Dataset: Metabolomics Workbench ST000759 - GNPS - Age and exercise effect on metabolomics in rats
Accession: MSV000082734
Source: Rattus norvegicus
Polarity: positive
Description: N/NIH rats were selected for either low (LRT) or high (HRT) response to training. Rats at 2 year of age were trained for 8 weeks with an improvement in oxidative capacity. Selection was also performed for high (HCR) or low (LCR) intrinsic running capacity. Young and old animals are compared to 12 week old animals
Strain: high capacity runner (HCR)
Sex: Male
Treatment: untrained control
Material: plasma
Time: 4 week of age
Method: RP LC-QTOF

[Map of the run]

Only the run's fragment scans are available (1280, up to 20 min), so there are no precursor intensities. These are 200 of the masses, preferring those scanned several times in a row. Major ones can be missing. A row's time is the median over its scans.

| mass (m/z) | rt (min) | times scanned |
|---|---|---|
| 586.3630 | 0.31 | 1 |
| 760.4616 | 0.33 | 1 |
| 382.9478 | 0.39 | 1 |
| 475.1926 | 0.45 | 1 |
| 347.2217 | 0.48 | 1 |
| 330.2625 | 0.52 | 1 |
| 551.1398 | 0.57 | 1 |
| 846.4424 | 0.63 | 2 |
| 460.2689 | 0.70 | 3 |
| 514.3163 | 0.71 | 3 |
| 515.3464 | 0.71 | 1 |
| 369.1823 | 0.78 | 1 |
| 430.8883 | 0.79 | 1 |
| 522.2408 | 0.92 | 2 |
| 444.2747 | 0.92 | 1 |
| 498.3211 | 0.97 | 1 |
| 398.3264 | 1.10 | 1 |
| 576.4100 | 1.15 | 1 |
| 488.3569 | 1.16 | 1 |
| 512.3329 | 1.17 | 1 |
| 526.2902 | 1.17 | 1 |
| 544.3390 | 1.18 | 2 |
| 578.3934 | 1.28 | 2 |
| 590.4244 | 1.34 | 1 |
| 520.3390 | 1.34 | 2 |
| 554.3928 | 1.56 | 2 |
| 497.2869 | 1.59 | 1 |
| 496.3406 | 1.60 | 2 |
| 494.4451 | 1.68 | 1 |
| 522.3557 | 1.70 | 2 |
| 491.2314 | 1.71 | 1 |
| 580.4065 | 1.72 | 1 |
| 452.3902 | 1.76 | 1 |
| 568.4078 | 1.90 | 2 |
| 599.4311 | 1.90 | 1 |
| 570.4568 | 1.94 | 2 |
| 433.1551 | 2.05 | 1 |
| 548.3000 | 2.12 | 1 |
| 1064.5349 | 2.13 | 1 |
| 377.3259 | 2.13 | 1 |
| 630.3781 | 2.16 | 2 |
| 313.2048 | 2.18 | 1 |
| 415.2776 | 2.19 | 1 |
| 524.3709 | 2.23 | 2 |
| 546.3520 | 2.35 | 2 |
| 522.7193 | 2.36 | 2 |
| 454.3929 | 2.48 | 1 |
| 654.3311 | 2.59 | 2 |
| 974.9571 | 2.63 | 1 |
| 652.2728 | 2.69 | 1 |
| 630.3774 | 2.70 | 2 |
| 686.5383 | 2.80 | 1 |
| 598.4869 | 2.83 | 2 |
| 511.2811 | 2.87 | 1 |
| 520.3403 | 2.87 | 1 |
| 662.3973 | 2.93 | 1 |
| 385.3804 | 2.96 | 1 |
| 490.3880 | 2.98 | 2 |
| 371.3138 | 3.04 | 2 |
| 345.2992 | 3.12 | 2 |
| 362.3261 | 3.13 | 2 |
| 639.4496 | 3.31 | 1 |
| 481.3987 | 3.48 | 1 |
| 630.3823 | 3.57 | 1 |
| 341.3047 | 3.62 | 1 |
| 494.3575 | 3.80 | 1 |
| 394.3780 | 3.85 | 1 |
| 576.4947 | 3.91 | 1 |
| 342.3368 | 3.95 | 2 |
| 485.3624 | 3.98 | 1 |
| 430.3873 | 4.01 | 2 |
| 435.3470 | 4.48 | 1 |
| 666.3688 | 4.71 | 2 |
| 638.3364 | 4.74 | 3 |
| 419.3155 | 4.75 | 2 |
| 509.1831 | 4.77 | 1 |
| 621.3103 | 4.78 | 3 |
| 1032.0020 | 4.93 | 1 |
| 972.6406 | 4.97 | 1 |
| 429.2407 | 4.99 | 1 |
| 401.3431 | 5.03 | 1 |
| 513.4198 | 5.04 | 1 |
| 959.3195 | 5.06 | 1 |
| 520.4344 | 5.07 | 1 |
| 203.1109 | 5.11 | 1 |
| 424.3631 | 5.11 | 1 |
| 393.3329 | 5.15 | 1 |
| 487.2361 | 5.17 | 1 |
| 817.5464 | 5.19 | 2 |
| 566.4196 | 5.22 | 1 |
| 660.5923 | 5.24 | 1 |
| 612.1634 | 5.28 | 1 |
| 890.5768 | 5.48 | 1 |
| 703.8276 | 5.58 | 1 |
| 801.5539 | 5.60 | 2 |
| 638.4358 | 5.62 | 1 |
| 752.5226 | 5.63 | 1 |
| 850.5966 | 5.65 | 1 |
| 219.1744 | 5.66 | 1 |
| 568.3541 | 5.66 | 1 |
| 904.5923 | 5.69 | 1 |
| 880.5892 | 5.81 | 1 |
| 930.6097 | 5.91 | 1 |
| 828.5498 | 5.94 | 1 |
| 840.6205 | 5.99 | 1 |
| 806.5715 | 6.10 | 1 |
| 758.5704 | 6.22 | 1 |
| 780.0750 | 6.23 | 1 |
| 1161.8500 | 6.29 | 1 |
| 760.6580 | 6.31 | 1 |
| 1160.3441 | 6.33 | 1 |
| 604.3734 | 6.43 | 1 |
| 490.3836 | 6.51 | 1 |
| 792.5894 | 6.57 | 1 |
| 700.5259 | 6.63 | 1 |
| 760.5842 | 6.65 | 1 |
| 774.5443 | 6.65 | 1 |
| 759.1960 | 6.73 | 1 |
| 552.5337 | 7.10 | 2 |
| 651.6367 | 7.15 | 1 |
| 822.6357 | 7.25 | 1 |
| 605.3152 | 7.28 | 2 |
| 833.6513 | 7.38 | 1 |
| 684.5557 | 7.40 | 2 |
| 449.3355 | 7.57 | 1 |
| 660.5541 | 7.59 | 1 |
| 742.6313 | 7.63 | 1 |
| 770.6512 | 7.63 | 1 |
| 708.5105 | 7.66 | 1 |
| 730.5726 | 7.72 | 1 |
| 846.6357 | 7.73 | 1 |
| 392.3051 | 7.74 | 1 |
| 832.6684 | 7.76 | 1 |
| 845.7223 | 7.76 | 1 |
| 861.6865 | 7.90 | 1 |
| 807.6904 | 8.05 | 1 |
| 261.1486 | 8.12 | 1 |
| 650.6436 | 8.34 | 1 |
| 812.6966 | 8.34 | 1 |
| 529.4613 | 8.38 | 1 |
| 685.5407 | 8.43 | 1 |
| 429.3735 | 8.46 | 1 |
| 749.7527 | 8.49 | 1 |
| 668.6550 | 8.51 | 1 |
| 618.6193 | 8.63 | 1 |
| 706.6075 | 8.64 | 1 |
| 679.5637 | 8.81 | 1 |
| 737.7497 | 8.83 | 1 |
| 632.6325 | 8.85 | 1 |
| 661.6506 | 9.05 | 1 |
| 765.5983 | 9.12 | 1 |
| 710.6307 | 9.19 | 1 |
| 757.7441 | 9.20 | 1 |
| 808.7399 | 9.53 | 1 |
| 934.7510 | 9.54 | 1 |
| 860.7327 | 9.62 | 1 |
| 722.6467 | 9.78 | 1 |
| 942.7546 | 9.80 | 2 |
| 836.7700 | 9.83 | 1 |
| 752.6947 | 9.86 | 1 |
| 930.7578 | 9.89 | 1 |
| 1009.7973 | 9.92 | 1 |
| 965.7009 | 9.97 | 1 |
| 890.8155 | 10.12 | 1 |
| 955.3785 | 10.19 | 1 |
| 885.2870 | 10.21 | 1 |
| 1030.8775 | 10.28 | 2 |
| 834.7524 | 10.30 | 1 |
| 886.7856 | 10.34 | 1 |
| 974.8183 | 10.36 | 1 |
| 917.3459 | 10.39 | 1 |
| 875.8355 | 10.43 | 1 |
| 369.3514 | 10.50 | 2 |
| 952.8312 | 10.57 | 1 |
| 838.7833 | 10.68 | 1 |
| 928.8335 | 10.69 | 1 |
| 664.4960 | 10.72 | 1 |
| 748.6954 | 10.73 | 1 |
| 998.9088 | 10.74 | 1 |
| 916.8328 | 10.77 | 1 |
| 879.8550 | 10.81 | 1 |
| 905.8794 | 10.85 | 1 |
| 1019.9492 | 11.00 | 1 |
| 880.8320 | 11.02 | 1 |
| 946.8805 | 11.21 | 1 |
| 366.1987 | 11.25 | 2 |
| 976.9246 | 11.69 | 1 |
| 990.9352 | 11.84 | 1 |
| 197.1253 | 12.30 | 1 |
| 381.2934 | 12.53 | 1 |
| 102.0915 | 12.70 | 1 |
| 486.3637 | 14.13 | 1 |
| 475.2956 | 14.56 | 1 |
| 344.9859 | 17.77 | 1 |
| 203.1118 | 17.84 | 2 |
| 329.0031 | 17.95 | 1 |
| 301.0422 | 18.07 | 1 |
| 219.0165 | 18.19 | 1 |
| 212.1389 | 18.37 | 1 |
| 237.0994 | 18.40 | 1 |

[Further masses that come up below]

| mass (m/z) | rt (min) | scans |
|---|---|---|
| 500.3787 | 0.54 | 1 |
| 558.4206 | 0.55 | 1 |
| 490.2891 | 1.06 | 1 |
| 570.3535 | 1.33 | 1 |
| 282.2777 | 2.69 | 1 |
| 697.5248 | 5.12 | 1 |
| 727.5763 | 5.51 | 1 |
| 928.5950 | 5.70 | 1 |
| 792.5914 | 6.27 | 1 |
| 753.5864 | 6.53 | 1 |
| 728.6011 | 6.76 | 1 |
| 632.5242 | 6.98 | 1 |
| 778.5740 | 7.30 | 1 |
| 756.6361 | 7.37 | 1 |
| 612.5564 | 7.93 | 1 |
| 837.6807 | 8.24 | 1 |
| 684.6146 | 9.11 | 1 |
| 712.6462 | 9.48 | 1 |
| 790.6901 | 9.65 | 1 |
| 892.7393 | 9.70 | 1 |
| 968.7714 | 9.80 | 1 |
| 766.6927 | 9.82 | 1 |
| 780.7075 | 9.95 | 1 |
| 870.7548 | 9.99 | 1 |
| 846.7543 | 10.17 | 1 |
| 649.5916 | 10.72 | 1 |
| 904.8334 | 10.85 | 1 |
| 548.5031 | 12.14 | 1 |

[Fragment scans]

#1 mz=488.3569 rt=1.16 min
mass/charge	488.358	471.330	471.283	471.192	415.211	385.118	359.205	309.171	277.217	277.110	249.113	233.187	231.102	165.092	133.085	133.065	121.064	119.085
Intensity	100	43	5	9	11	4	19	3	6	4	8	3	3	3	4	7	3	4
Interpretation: [M+NH4]+ of C26H46O7, probably CC(C)(C)CC(C)(C)c1ccc(OCCOCCOCCOCCOCCOCCO)cc1. Estimated probability 0.72. Likely class: Benzene and substituted derivatives. This scan alone may not settle the call.
Assigned peaks:
  119.085 = C9H11+
  121.064 = C8H9O+
  133.065 = C9H9O+
  165.092 = C10H13O2+
  231.102 = C14H15O3+
  249.113 = C14H17O4+
  359.205 = C18H31O7+ (loss of C8H19N)
  471.330 = C26H47O7+ (loss of NH3)
  488.358 = precursor
Possible structures for C26H46O7 [M+NH4]+ (probability):
  0.72 CC(C)(C)CC(C)(C)c1ccc(OCCOCCOCCOCCOCCOCCO)cc1
  0.28 none of these

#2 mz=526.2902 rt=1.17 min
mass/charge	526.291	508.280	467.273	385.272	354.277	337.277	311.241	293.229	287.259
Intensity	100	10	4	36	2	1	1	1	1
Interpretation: [M+H]+ of LPE 22:6, C27H44NO7P (rule-based lipid annotation). Double-bond position and branching are not determined.
Assigned peaks:
  508.280 = C27H43NO6P+ (loss of H2O)
  526.291 = precursor

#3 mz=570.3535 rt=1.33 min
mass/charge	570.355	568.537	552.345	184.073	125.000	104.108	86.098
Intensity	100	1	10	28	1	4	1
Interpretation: lysophosphatidylcholine; LPC 22:5; C30H52NO7P; [M+H]+. Double-bond position and branching are not determined.
Assigned peaks:
  104.108 = C5H14NO+
  184.073 = C5H15NO4P+
  552.345 = C30H51NO6P+ (loss of H2O)
  570.355 = precursor

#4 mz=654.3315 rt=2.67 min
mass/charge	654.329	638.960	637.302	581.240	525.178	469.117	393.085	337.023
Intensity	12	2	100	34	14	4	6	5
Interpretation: [M+NH4]+ of C33H50O8P2; best candidate, uncertain: CC(C)(C)c1ccc(OP2(=O)OCC3(CO2)COP(=O)(Oc2ccc(C(C)(C)C)cc2C(C)(C)C)OC3)c(C(C)(C)C)c1. Estimated probability 0.63.
Assigned peaks:
  337.023 = C11H15O8P2+
  393.085 = C15H23O8P2+
  469.117 = C21H27O8P2+ (loss of C12H27N)
  525.178 = C25H35O8P2+ (loss of C8H19N)
  581.240 = C29H43O8P2+ (loss of C4H11N)
  637.302 = C33H51O8P2+ (loss of NH3)
  654.329 = precursor
Possible structures for C33H50O8P2 [M+NH4]+ (probability):
  0.63 CC(C)(C)c1ccc(OP2(=O)OCC3(CO2)COP(=O)(Oc2ccc(C(C)(C)C)cc2C(C)(C)C)OC3)c(C(C)(C)C)c1
  0.37 none of these

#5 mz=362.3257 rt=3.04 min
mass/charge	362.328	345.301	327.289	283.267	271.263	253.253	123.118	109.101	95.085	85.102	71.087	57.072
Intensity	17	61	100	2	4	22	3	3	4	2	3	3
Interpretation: Probably MG 17:0, C20H40O4, as [M+NH4]+. Estimated probability 0.83.
Assigned peaks:
  253.253 = C17H33O+
  271.263 = C17H35O2+ (loss of C3H9NO2)
  327.289 = C20H39O3+ (loss of H2O + NH3)
  345.301 = C20H41O4+ (loss of NH3)
  362.328 = precursor

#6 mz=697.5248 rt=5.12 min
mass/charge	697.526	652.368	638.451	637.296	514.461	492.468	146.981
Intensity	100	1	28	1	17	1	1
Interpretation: Lipid SM 32:1;O2 (C37H75N2O6P, [M+Na]+); chains and positions are not fixed. Estimated probability 0.95.
Assigned peaks:
  638.451 = C34H66NNaO6P+ (loss of C3H9N)
  697.526 = precursor

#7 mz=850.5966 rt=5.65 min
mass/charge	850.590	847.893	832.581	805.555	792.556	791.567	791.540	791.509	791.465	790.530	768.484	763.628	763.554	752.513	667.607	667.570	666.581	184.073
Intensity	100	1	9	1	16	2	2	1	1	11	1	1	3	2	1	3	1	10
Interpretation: Probably PC 40:6;O, C48H84NO9P, as [M+H]+. This scan alone may not settle the call. Estimated probability 0.79.
Assigned peaks:
  184.073 = C5H15NO4P+
  752.513 = C46H73O6P+•
  792.556 = C45H79NO8P+ (loss of C3H6O)
  832.581 = C48H83NO8P+ (loss of H2O)
  850.590 = precursor

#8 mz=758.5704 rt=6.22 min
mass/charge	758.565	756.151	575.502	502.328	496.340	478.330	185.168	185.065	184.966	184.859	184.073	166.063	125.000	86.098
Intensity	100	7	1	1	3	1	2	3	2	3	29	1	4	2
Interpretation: [M+H]+ of PC 34:2, C42H80NO8P (rule-based lipid annotation). Sum composition; the individual chains are not resolved.
Assigned peaks:
  125.000 = C2H6O4P+
  184.073 = C5H15NO4P+
  496.340 = C24H51NO7P+
  758.565 = precursor

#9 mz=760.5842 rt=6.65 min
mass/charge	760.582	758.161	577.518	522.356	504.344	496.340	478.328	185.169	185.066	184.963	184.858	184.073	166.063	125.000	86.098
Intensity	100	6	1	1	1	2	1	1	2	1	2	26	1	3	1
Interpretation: Level 3: PC 34:1 | C42H82NO8P | [M+H]+.
Assigned peaks:
  125.000 = C2H6O4P+
  184.073 = C5H15NO4P+
  496.340 = C24H51NO7P+
  760.582 = precursor

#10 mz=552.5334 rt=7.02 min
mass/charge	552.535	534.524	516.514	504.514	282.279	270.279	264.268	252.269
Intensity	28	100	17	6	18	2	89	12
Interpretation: Lipid: Cer 18:1;O2/17:0 (C35H69NO3, [M+H]+). Double-bond positions are not determined.
Assigned peaks:
  252.269 = C17H34N+
  264.268 = C18H34N+
  282.279 = C18H36NO+
  504.514 = C34H66NO+ (loss of CH4O2)
  516.514 = C35H66NO+ (loss of 2 H2O)
  534.524 = C35H68NO2+ (loss of H2O)
  552.535 = precursor

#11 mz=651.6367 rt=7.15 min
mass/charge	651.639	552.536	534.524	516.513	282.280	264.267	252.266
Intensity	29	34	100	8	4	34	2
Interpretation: Lipid Cer 41:2;O2 (C41H79NO3, [M+NH4]+); chains and positions are not fixed. Estimated probability 0.91.
Assigned peaks:
  264.267 = C18H34N+
  534.524 = C35H68NO2+ (loss of C6H15NO)
  552.536 = C35H70NO3+ (loss of C6H13N)
  651.639 = precursor

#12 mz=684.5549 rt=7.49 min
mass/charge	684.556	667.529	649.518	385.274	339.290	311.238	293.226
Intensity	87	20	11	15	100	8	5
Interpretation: The fragments point to diacylglycerol: DG 18:1_22:6, C43H70O5, [M+NH4]+. Chain lengths come from the fragments; sn-positions and double-bond positions are open.
Assigned peaks:
  293.226 = C22H29+
  311.238 = C22H31O+
  339.290 = C21H39O3+
  385.274 = C25H37O3+
  649.518 = C43H69O4+ (loss of H2O + NH3)
  667.529 = C43H71O5+ (loss of NH3)
  684.556 = precursor

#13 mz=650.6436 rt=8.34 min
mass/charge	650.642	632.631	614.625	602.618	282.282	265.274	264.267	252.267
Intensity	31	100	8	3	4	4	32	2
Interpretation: Level 3: C42H83NO3 | [M+H]+ | Cer 18:1;O2/24:0 or isomer. Double-bond positions are not determined. Belongs to ceramide.
Assigned peaks:
  252.267 = C17H34N+
  264.267 = C18H34N+
  614.625 = C42H80NO+ (loss of 2 H2O)
  632.631 = C42H82NO2+ (loss of H2O)
  650.642 = precursor

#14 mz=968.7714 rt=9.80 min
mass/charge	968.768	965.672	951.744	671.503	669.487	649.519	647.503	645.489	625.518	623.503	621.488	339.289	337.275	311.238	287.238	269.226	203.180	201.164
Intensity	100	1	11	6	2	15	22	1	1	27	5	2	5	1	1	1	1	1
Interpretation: Level 3: TG 60:12 | C63H98O6 | [M+NH4]+. Sum composition; the individual chains are not resolved.
Assigned peaks:
  201.164 = C15H21+
  203.180 = C15H23+
  269.226 = C20H29+
  311.238 = C22H31O+
  337.275 = C21H37O3+
  339.289 = C21H39O3+
  621.488 = C41H65O4+
  623.503 = C41H67O4+
  647.503 = C43H67O4+
  649.519 = C43H69O4+
  669.487 = C45H65O4+
  671.503 = C45H67O4+
  951.744 = C63H99O6+ (loss of NH3)
  968.768 = precursor

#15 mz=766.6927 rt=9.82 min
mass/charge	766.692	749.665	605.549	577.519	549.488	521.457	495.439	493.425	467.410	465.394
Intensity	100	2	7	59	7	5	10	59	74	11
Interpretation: Lipid: TG 44:1 (C47H88O6, [M+NH4]+). Sum composition; the individual chains are not resolved.
Assigned peaks:
  465.394 = C29H53O4+
  467.410 = C29H55O4+
  493.425 = C31H57O4+
  495.439 = C31H59O4+
  521.457 = C33H61O4+
  549.488 = C35H65O4+
  577.519 = C37H69O4+ (loss of C10H23NO2)
  605.549 = C39H73O4+ (loss of C8H19NO2)
  766.692 = precursor

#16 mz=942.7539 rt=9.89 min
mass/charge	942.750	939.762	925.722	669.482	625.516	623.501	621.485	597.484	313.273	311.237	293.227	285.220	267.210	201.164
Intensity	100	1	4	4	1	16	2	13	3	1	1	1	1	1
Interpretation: [M+NH4]+ of TG 58:11, C61H96O6 (rule-based lipid annotation). Only the total of carbons and double bonds is known.
Assigned peaks:
  201.164 = C15H21+
  285.220 = C20H29O+
  311.237 = C22H31O+
  313.273 = C19H37O3+
  597.484 = C39H65O4+
  621.485 = C41H65O4+
  623.501 = C41H67O4+
  625.516 = C41H69O4+
  925.722 = C61H97O6+ (loss of NH3)
  942.750 = precursor

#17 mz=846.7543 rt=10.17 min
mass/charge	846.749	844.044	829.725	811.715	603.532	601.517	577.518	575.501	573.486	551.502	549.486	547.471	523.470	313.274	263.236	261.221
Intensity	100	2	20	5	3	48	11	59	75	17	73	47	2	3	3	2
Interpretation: Lipid: TG 50:3 (C53H96O6, [M+NH4]+).
Assigned peaks:
  263.236 = C18H31O+
  547.471 = C35H63O4+
  549.486 = C35H65O4+
  551.502 = C35H67O4+
  573.486 = C37H65O4+
  575.501 = C37H67O4+
  577.518 = C37H69O4+
  601.517 = C39H69O4+
  811.715 = C53H95O5+ (loss of H2O + NH3)
  829.725 = C53H97O6+ (loss of NH3)
  846.749 = precursor

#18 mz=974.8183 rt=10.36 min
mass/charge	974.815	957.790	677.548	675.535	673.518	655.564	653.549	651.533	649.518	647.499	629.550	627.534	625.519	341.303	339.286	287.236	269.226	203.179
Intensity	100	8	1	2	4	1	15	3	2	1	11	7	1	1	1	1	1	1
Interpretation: triacylglycerol; TG 60:9; C63H104O6; [M+NH4]+.
Assigned peaks:
  203.179 = C15H23+
  269.226 = C20H29+
  287.236 = C20H31O+
  341.303 = C21H41O3+
  625.519 = C41H69O4+
  627.534 = C41H71O4+
  629.550 = C41H73O4+
  649.518 = C43H69O4+
  651.533 = C43H71O4+
  653.549 = C43H73O4+
  655.564 = C43H75O4+
  673.518 = C45H69O4+
  675.535 = C45H71O4+
  677.548 = C45H73O4+
  957.790 = C63H105O6+ (loss of NH3)
  974.815 = precursor

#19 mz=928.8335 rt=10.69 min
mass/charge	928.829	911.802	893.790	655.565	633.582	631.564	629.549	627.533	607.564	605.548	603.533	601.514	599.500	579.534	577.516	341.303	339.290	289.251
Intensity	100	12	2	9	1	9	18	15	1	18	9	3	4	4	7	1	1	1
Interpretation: [M+NH4]+ of TG 56:4, C59H106O6 (rule-based lipid annotation). Sum composition; the individual chains are not resolved.
Assigned peaks:
  289.251 = C20H33O+
  339.290 = C21H39O3+
  341.303 = C21H41O3+
  577.516 = C37H69O4+
  579.534 = C37H71O4+
  599.500 = C39H67O4+
  603.533 = C39H71O4+
  605.548 = C39H73O4+
  607.564 = C39H75O4+
  627.533 = C41H71O4+
  629.549 = C41H73O4+
  631.564 = C41H75O4+
  633.582 = C41H77O4+
  655.565 = C43H75O4+
  911.802 = C59H107O6+ (loss of NH3)
  928.829 = precursor

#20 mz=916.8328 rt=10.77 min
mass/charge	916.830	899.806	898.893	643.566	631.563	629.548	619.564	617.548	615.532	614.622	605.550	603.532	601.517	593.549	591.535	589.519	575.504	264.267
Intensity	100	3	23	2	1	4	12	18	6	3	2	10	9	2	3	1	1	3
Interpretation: triacylglycerol; TG 55:3; C58H106O6; [M+NH4]+. Sum composition; the individual chains are not resolved.
Assigned peaks:
  264.267 = C18H34N+
  589.519 = C38H69O4+
  591.535 = C38H71O4+
  593.549 = C38H73O4+
  601.517 = C39H69O4+
  603.532 = C39H71O4+
  605.550 = C39H73O4+
  614.622 = C42H80NO+
  615.532 = C40H71O4+
  617.548 = C40H73O4+
  619.564 = C40H75O4+
  629.548 = C41H73O4+
  643.566 = C42H75O4+
  899.806 = C58H107O6+ (loss of NH3)
  916.830 = precursor

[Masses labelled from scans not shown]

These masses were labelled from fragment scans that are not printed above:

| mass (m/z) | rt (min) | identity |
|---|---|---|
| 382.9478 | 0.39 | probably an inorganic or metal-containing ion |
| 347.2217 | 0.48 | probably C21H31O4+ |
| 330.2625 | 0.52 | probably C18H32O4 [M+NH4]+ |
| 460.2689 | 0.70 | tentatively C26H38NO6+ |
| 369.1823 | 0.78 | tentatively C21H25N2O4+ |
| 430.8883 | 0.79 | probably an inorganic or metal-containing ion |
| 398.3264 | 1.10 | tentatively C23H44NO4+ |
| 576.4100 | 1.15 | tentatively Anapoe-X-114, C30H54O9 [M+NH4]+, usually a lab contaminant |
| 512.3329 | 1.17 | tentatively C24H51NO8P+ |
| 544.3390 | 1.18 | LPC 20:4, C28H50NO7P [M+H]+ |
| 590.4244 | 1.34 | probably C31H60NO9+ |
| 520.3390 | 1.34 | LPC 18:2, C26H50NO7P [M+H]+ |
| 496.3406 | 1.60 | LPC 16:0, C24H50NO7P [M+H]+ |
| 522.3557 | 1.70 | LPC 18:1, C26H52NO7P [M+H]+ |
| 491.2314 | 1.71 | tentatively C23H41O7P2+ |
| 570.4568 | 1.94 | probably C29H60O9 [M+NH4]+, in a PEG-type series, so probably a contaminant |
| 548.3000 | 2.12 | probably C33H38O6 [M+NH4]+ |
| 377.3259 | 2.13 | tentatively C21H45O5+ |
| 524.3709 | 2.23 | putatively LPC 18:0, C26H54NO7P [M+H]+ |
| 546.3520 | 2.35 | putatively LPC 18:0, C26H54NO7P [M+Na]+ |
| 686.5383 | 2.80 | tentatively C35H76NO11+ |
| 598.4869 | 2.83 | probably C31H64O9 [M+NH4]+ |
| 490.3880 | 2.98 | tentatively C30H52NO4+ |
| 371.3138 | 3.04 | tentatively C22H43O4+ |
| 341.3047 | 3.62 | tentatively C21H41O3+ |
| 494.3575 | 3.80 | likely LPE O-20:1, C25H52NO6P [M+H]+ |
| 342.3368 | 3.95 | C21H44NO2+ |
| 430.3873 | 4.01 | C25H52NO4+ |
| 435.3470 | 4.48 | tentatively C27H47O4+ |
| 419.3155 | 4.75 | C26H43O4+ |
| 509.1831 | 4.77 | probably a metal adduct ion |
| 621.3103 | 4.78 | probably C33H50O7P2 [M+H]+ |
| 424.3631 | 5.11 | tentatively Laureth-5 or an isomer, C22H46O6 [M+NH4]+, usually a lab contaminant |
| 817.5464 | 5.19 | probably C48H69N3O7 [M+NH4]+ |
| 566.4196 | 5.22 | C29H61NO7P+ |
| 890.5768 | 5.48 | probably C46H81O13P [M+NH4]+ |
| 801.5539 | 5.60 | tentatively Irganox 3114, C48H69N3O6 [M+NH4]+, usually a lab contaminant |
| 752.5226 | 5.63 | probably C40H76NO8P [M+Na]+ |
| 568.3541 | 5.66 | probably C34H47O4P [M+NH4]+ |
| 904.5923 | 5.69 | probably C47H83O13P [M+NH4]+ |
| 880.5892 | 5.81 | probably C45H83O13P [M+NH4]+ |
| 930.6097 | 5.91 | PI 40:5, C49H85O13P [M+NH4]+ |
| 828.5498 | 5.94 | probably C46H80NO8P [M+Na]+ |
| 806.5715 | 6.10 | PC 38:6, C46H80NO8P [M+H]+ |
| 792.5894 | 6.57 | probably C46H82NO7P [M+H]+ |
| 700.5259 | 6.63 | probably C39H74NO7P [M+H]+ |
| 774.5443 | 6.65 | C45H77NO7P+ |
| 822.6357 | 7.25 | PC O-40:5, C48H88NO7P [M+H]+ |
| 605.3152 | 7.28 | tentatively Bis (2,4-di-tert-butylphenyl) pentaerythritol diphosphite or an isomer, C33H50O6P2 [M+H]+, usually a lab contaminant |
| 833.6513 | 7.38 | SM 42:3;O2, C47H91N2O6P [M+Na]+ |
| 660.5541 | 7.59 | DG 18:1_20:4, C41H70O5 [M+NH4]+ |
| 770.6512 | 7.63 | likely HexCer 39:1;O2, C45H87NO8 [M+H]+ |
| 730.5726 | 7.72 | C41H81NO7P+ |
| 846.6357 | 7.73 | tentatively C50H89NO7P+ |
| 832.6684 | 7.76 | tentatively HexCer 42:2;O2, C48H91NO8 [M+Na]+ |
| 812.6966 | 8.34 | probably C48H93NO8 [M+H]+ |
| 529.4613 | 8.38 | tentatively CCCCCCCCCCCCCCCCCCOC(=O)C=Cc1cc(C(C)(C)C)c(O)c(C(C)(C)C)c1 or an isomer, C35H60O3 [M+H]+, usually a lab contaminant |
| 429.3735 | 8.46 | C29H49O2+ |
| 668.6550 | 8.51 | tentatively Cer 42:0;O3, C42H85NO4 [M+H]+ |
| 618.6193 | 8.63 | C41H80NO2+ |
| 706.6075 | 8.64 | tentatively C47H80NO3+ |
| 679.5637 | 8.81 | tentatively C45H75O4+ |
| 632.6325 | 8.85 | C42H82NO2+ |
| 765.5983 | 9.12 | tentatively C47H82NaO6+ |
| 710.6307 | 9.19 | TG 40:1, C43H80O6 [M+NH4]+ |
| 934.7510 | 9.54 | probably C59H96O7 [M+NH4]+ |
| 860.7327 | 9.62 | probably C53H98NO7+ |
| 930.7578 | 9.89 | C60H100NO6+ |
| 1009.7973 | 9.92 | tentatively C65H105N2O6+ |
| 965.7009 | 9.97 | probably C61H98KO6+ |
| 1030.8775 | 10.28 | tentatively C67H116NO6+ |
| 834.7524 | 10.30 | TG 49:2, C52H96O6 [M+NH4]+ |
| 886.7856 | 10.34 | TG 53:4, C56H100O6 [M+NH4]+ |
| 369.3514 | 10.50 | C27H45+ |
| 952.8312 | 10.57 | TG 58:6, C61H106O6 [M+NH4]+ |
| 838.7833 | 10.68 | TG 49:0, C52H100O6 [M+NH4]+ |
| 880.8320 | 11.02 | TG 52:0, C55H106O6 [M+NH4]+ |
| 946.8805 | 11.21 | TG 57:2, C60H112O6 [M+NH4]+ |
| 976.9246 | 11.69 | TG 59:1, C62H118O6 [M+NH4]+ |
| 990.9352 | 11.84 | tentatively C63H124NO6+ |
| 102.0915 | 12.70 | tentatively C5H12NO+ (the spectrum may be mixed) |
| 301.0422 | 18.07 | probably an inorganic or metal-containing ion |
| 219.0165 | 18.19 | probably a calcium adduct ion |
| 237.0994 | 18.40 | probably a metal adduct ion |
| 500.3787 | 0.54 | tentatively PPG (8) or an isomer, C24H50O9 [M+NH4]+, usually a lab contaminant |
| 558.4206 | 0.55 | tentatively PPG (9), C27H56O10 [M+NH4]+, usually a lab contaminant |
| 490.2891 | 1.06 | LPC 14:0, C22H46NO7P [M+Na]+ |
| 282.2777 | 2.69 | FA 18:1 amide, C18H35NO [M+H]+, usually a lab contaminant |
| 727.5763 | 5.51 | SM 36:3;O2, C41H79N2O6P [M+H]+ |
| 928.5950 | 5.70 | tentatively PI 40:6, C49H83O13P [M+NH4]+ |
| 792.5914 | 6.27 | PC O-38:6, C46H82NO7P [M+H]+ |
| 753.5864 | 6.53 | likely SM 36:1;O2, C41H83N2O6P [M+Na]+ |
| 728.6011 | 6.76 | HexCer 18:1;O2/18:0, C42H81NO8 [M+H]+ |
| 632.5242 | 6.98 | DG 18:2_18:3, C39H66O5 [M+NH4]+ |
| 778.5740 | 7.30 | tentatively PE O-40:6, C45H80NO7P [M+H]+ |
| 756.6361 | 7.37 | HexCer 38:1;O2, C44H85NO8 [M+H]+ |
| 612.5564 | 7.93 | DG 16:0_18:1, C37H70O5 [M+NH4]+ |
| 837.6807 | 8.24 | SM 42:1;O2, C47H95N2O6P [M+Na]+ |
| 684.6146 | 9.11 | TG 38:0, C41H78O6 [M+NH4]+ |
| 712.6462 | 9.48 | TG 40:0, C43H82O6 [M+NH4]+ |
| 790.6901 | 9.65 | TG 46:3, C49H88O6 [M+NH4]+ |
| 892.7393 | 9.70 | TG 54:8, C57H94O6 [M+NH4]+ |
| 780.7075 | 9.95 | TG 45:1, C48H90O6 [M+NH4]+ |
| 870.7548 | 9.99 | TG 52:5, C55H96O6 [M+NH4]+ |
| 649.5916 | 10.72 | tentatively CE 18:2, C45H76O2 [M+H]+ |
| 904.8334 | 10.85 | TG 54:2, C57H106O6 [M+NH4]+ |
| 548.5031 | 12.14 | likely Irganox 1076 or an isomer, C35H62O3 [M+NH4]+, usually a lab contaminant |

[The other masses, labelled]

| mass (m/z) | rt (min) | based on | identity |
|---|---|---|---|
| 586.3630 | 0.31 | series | likely a PEG-type polymer or detergent, in a series with steps of C2H4O |
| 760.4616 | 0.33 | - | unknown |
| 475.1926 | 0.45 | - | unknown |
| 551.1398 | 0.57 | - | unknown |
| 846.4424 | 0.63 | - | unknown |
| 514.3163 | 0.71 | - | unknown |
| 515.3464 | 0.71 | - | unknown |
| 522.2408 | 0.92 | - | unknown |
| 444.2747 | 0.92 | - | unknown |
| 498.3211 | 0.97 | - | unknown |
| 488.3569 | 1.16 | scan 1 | likely CC(C)(C)CC(C)(C)c1ccc(OCCOCCOCCOCCOCCOCCO)cc1, C26H46O7 [M+NH4]+, usually a lab contaminant |
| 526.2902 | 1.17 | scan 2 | LPE 22:6, C27H44NO7P [M+H]+ |
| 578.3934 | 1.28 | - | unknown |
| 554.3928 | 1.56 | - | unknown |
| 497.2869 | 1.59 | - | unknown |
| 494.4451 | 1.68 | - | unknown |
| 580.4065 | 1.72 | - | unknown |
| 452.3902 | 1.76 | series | likely a PEG-type polymer or detergent, in a series with steps of C2H4O |
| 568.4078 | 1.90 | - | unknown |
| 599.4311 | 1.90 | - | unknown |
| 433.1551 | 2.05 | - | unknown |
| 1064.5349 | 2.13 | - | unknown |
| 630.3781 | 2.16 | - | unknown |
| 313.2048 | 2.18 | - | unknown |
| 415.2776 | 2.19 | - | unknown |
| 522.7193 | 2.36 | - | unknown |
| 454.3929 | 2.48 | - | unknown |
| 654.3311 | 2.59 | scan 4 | tentatively CC(C)(C)c1ccc(OP2(=O)OCC3(CO2)COP(=O)(Oc2ccc(C(C)(C)C)cc2C(C)(C)C)OC3)c(C(C)(C)C)c1, C33H50O8P2 [M+NH4]+, usually a lab contaminant |
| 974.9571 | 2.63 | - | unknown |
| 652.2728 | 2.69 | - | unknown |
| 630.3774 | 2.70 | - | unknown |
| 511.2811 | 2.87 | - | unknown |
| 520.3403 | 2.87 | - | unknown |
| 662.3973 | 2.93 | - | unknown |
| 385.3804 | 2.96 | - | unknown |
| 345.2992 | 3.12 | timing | probably [M+H]+ of the molecule that gives 362.3261 (likely MG 17:0) |
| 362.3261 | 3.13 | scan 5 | likely MG 17:0, C20H40O4 [M+NH4]+ |
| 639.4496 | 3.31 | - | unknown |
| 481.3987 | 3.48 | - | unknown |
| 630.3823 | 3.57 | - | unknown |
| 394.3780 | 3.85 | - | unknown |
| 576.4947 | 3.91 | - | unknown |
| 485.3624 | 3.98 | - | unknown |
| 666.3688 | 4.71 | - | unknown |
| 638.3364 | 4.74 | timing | probably [M+NH4]+ of the molecule that gives 621.3103 (C33H50O7P2) |
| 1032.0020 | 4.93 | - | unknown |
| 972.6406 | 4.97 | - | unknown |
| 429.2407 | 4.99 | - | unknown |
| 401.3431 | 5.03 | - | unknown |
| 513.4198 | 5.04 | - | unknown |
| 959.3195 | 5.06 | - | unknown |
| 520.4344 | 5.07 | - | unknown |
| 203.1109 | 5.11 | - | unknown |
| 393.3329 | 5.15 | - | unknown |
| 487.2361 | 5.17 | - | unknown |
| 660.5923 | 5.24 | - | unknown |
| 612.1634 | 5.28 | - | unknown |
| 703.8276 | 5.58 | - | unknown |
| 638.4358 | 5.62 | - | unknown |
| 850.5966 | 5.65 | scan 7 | likely PC 40:6;O, C48H84NO9P [M+H]+ |
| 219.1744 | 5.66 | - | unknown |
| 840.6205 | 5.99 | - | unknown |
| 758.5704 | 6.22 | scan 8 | PC 34:2, C42H80NO8P [M+H]+ |
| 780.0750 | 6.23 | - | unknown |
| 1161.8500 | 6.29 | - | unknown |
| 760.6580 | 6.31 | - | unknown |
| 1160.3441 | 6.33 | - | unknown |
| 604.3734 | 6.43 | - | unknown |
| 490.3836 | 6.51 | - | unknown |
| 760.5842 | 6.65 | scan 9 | PC 34:1, C42H82NO8P [M+H]+ |
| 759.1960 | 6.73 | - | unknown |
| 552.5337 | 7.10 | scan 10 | Cer 18:1;O2/17:0, C35H69NO3 [M+H]+ |
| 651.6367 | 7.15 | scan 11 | Cer 41:2;O2, C41H79NO3 [M+NH4]+ |
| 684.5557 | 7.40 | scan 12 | DG 18:1_22:6, C43H70O5 [M+NH4]+ |
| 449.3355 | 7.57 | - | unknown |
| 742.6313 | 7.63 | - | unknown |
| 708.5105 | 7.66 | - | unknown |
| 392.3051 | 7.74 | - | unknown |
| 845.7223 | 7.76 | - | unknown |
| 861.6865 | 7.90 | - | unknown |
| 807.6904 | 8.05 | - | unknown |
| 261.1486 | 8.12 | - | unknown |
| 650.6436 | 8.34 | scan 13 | tentatively Cer 18:1;O2/24:0 or an isomer, C42H83NO3 [M+H]+ |
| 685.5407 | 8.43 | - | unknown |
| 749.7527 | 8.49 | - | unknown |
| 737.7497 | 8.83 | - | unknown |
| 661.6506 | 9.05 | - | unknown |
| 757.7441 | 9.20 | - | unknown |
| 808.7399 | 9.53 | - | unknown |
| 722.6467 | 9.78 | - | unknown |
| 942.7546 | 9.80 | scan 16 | TG 58:11, C61H96O6 [M+NH4]+ |
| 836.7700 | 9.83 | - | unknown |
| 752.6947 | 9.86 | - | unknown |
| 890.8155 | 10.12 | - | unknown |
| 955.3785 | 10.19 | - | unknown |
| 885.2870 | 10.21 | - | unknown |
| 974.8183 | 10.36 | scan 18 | TG 60:9, C63H104O6 [M+NH4]+ |
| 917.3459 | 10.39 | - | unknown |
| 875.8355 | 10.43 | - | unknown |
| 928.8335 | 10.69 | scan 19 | TG 56:4, C59H106O6 [M+NH4]+ |
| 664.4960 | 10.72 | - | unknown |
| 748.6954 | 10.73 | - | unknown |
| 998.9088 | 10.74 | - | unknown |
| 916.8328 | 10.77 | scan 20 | TG 55:3, C58H106O6 [M+NH4]+ |
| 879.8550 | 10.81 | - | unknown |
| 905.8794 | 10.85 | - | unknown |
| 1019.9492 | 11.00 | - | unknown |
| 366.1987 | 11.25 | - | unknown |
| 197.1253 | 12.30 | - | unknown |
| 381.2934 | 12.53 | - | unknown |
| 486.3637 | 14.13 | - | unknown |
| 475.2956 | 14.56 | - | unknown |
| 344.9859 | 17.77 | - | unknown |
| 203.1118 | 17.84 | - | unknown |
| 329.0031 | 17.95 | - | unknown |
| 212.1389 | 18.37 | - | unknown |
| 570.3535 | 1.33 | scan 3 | LPC 22:5, C30H52NO7P [M+H]+ |
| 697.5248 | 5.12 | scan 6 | SM 32:1;O2, C37H75N2O6P [M+Na]+ |
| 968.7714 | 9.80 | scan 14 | TG 60:12, C63H98O6 [M+NH4]+ |
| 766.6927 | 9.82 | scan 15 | TG 44:1, C47H88O6 [M+NH4]+ |
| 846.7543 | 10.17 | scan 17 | TG 50:3, C53H96O6 [M+NH4]+ |

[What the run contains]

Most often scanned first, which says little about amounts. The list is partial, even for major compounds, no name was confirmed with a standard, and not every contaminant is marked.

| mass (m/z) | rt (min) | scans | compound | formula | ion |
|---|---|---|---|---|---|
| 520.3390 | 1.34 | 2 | LPC 18:2 | C26H50NO7P | [M+H]+ |
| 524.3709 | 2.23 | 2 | putatively LPC 18:0 | C26H54NO7P | [M+H]+ |
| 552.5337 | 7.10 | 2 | Cer 18:1;O2/17:0 | C35H69NO3 | [M+H]+ |
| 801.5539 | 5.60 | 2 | tentatively Irganox 3114, usually a lab contaminant | C48H69N3O6 | [M+NH4]+ |
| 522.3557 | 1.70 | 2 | LPC 18:1 | C26H52NO7P | [M+H]+ |
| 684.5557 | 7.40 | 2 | DG 18:1_22:6 | C43H70O5 | [M+NH4]+ |
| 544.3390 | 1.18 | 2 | LPC 20:4 | C28H50NO7P | [M+H]+ |
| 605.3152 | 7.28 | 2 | tentatively Bis (2,4-di-tert-butylphenyl) pentaerythritol diphosphite or an isomer, usually a lab contaminant | C33H50O6P2 | [M+H]+ |
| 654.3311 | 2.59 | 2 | tentatively CC(C)(C)c1ccc(OP2(=O)OCC3(CO2)COP(=O)(Oc2ccc(C(C)(C)C)cc2C(C)(C)C)OC3)c(C(C)(C)C)c1, usually a lab contaminant | C33H50O8P2 | [M+NH4]+ |
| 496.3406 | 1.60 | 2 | LPC 16:0 | C24H50NO7P | [M+H]+ |
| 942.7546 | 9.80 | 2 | TG 58:11 | C61H96O6 | [M+NH4]+ |
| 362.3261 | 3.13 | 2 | likely MG 17:0 | C20H40O4 | [M+NH4]+ |
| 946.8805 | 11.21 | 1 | TG 57:2 | C60H112O6 | [M+NH4]+ |
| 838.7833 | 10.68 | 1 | TG 49:0 | C52H100O6 | [M+NH4]+ |
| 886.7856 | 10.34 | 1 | TG 53:4 | C56H100O6 | [M+NH4]+ |
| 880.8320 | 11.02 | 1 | TG 52:0 | C55H106O6 | [M+NH4]+ |
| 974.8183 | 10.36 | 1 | TG 60:9 | C63H104O6 | [M+NH4]+ |
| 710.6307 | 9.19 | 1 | TG 40:1 | C43H80O6 | [M+NH4]+ |
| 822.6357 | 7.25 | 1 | PC O-40:5 | C48H88NO7P | [M+H]+ |
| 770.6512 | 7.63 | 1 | likely HexCer 39:1;O2 | C45H87NO8 | [M+H]+ |
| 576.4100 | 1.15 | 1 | tentatively Anapoe-X-114, usually a lab contaminant | C30H54O9 | [M+NH4]+ |
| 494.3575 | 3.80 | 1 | likely LPE O-20:1 | C25H52NO6P | [M+H]+ |
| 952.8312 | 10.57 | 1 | TG 58:6 | C61H106O6 | [M+NH4]+ |
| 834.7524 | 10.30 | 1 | TG 49:2 | C52H96O6 | [M+NH4]+ |
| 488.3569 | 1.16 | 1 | likely CC(C)(C)CC(C)(C)c1ccc(OCCOCCOCCOCCOCCOCCO)cc1, usually a lab contaminant | C26H46O7 | [M+NH4]+ |
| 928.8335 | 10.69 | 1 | TG 56:4 | C59H106O6 | [M+NH4]+ |
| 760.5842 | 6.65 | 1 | PC 34:1 | C42H82NO8P | [M+H]+ |
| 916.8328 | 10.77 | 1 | TG 55:3 | C58H106O6 | [M+NH4]+ |
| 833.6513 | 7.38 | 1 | SM 42:3;O2 | C47H91N2O6P | [M+Na]+ |
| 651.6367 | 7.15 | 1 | Cer 41:2;O2 | C41H79NO3 | [M+NH4]+ |
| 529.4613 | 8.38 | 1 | tentatively CCCCCCCCCCCCCCCCCCOC(=O)C=Cc1cc(C(C)(C)C)c(O)c(C(C)(C)C)c1 or an isomer, usually a lab contaminant | C35H60O3 | [M+H]+ |
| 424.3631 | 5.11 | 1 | tentatively Laureth-5 or an isomer, usually a lab contaminant | C22H46O6 | [M+NH4]+ |
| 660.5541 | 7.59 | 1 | DG 18:1_20:4 | C41H70O5 | [M+NH4]+ |
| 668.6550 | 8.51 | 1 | tentatively Cer 42:0;O3 | C42H85NO4 | [M+H]+ |
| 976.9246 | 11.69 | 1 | TG 59:1 | C62H118O6 | [M+NH4]+ |
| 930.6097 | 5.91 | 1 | PI 40:5 | C49H85O13P | [M+NH4]+ |
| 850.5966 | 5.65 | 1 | likely PC 40:6;O | C48H84NO9P | [M+H]+ |
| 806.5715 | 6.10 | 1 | PC 38:6 | C46H80NO8P | [M+H]+ |
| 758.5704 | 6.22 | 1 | PC 34:2 | C42H80NO8P | [M+H]+ |
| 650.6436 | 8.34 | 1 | tentatively Cer 18:1;O2/24:0 or an isomer | C42H83NO3 | [M+H]+ |
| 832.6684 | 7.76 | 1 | tentatively HexCer 42:2;O2 | C48H91NO8 | [M+Na]+ |
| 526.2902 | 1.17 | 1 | LPE 22:6 | C27H44NO7P | [M+H]+ |
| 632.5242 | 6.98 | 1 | DG 18:2_18:3 | C39H66O5 | [M+NH4]+ |
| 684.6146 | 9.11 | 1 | TG 38:0 | C41H78O6 | [M+NH4]+ |
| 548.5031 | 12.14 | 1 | likely Irganox 1076 or an isomer, usually a lab contaminant | C35H62O3 | [M+NH4]+ |
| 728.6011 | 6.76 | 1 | HexCer 18:1;O2/18:0 | C42H81NO8 | [M+H]+ |
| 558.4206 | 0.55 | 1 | tentatively PPG (9), usually a lab contaminant | C27H56O10 | [M+NH4]+ |
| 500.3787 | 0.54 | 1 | tentatively PPG (8) or an isomer, usually a lab contaminant | C24H50O9 | [M+NH4]+ |
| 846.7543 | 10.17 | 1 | TG 50:3 | C53H96O6 | [M+NH4]+ |
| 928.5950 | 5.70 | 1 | tentatively PI 40:6 | C49H83O13P | [M+NH4]+ |
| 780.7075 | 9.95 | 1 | TG 45:1 | C48H90O6 | [M+NH4]+ |
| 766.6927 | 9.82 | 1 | TG 44:1 | C47H88O6 | [M+NH4]+ |
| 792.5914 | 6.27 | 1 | PC O-38:6 | C46H82NO7P | [M+H]+ |
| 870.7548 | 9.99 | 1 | TG 52:5 | C55H96O6 | [M+NH4]+ |
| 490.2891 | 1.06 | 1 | LPC 14:0 | C22H46NO7P | [M+Na]+ |
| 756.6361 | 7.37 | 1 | HexCer 38:1;O2 | C44H85NO8 | [M+H]+ |
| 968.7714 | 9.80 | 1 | TG 60:12 | C63H98O6 | [M+NH4]+ |
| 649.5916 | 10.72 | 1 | tentatively CE 18:2 | C45H76O2 | [M+H]+ |
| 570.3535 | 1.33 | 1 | LPC 22:5 | C30H52NO7P | [M+H]+ |
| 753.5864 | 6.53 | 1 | likely SM 36:1;O2 | C41H83N2O6P | [M+Na]+ |
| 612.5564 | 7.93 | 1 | DG 16:0_18:1 | C37H70O5 | [M+NH4]+ |
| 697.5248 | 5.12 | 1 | SM 32:1;O2 | C37H75N2O6P | [M+Na]+ |
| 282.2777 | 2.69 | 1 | FA 18:1 amide, usually a lab contaminant | C18H35NO | [M+H]+ |
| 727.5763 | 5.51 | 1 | SM 36:3;O2 | C41H79N2O6P | [M+H]+ |
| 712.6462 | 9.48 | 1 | TG 40:0 | C43H82O6 | [M+NH4]+ |
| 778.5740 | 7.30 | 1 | tentatively PE O-40:6 | C45H80NO7P | [M+H]+ |
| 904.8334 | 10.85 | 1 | TG 54:2 | C57H106O6 | [M+NH4]+ |
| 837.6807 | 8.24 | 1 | SM 42:1;O2 | C47H95N2O6P | [M+Na]+ |
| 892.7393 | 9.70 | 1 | TG 54:8 | C57H94O6 | [M+NH4]+ |
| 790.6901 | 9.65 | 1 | TG 46:3 | C49H88O6 | [M+NH4]+ |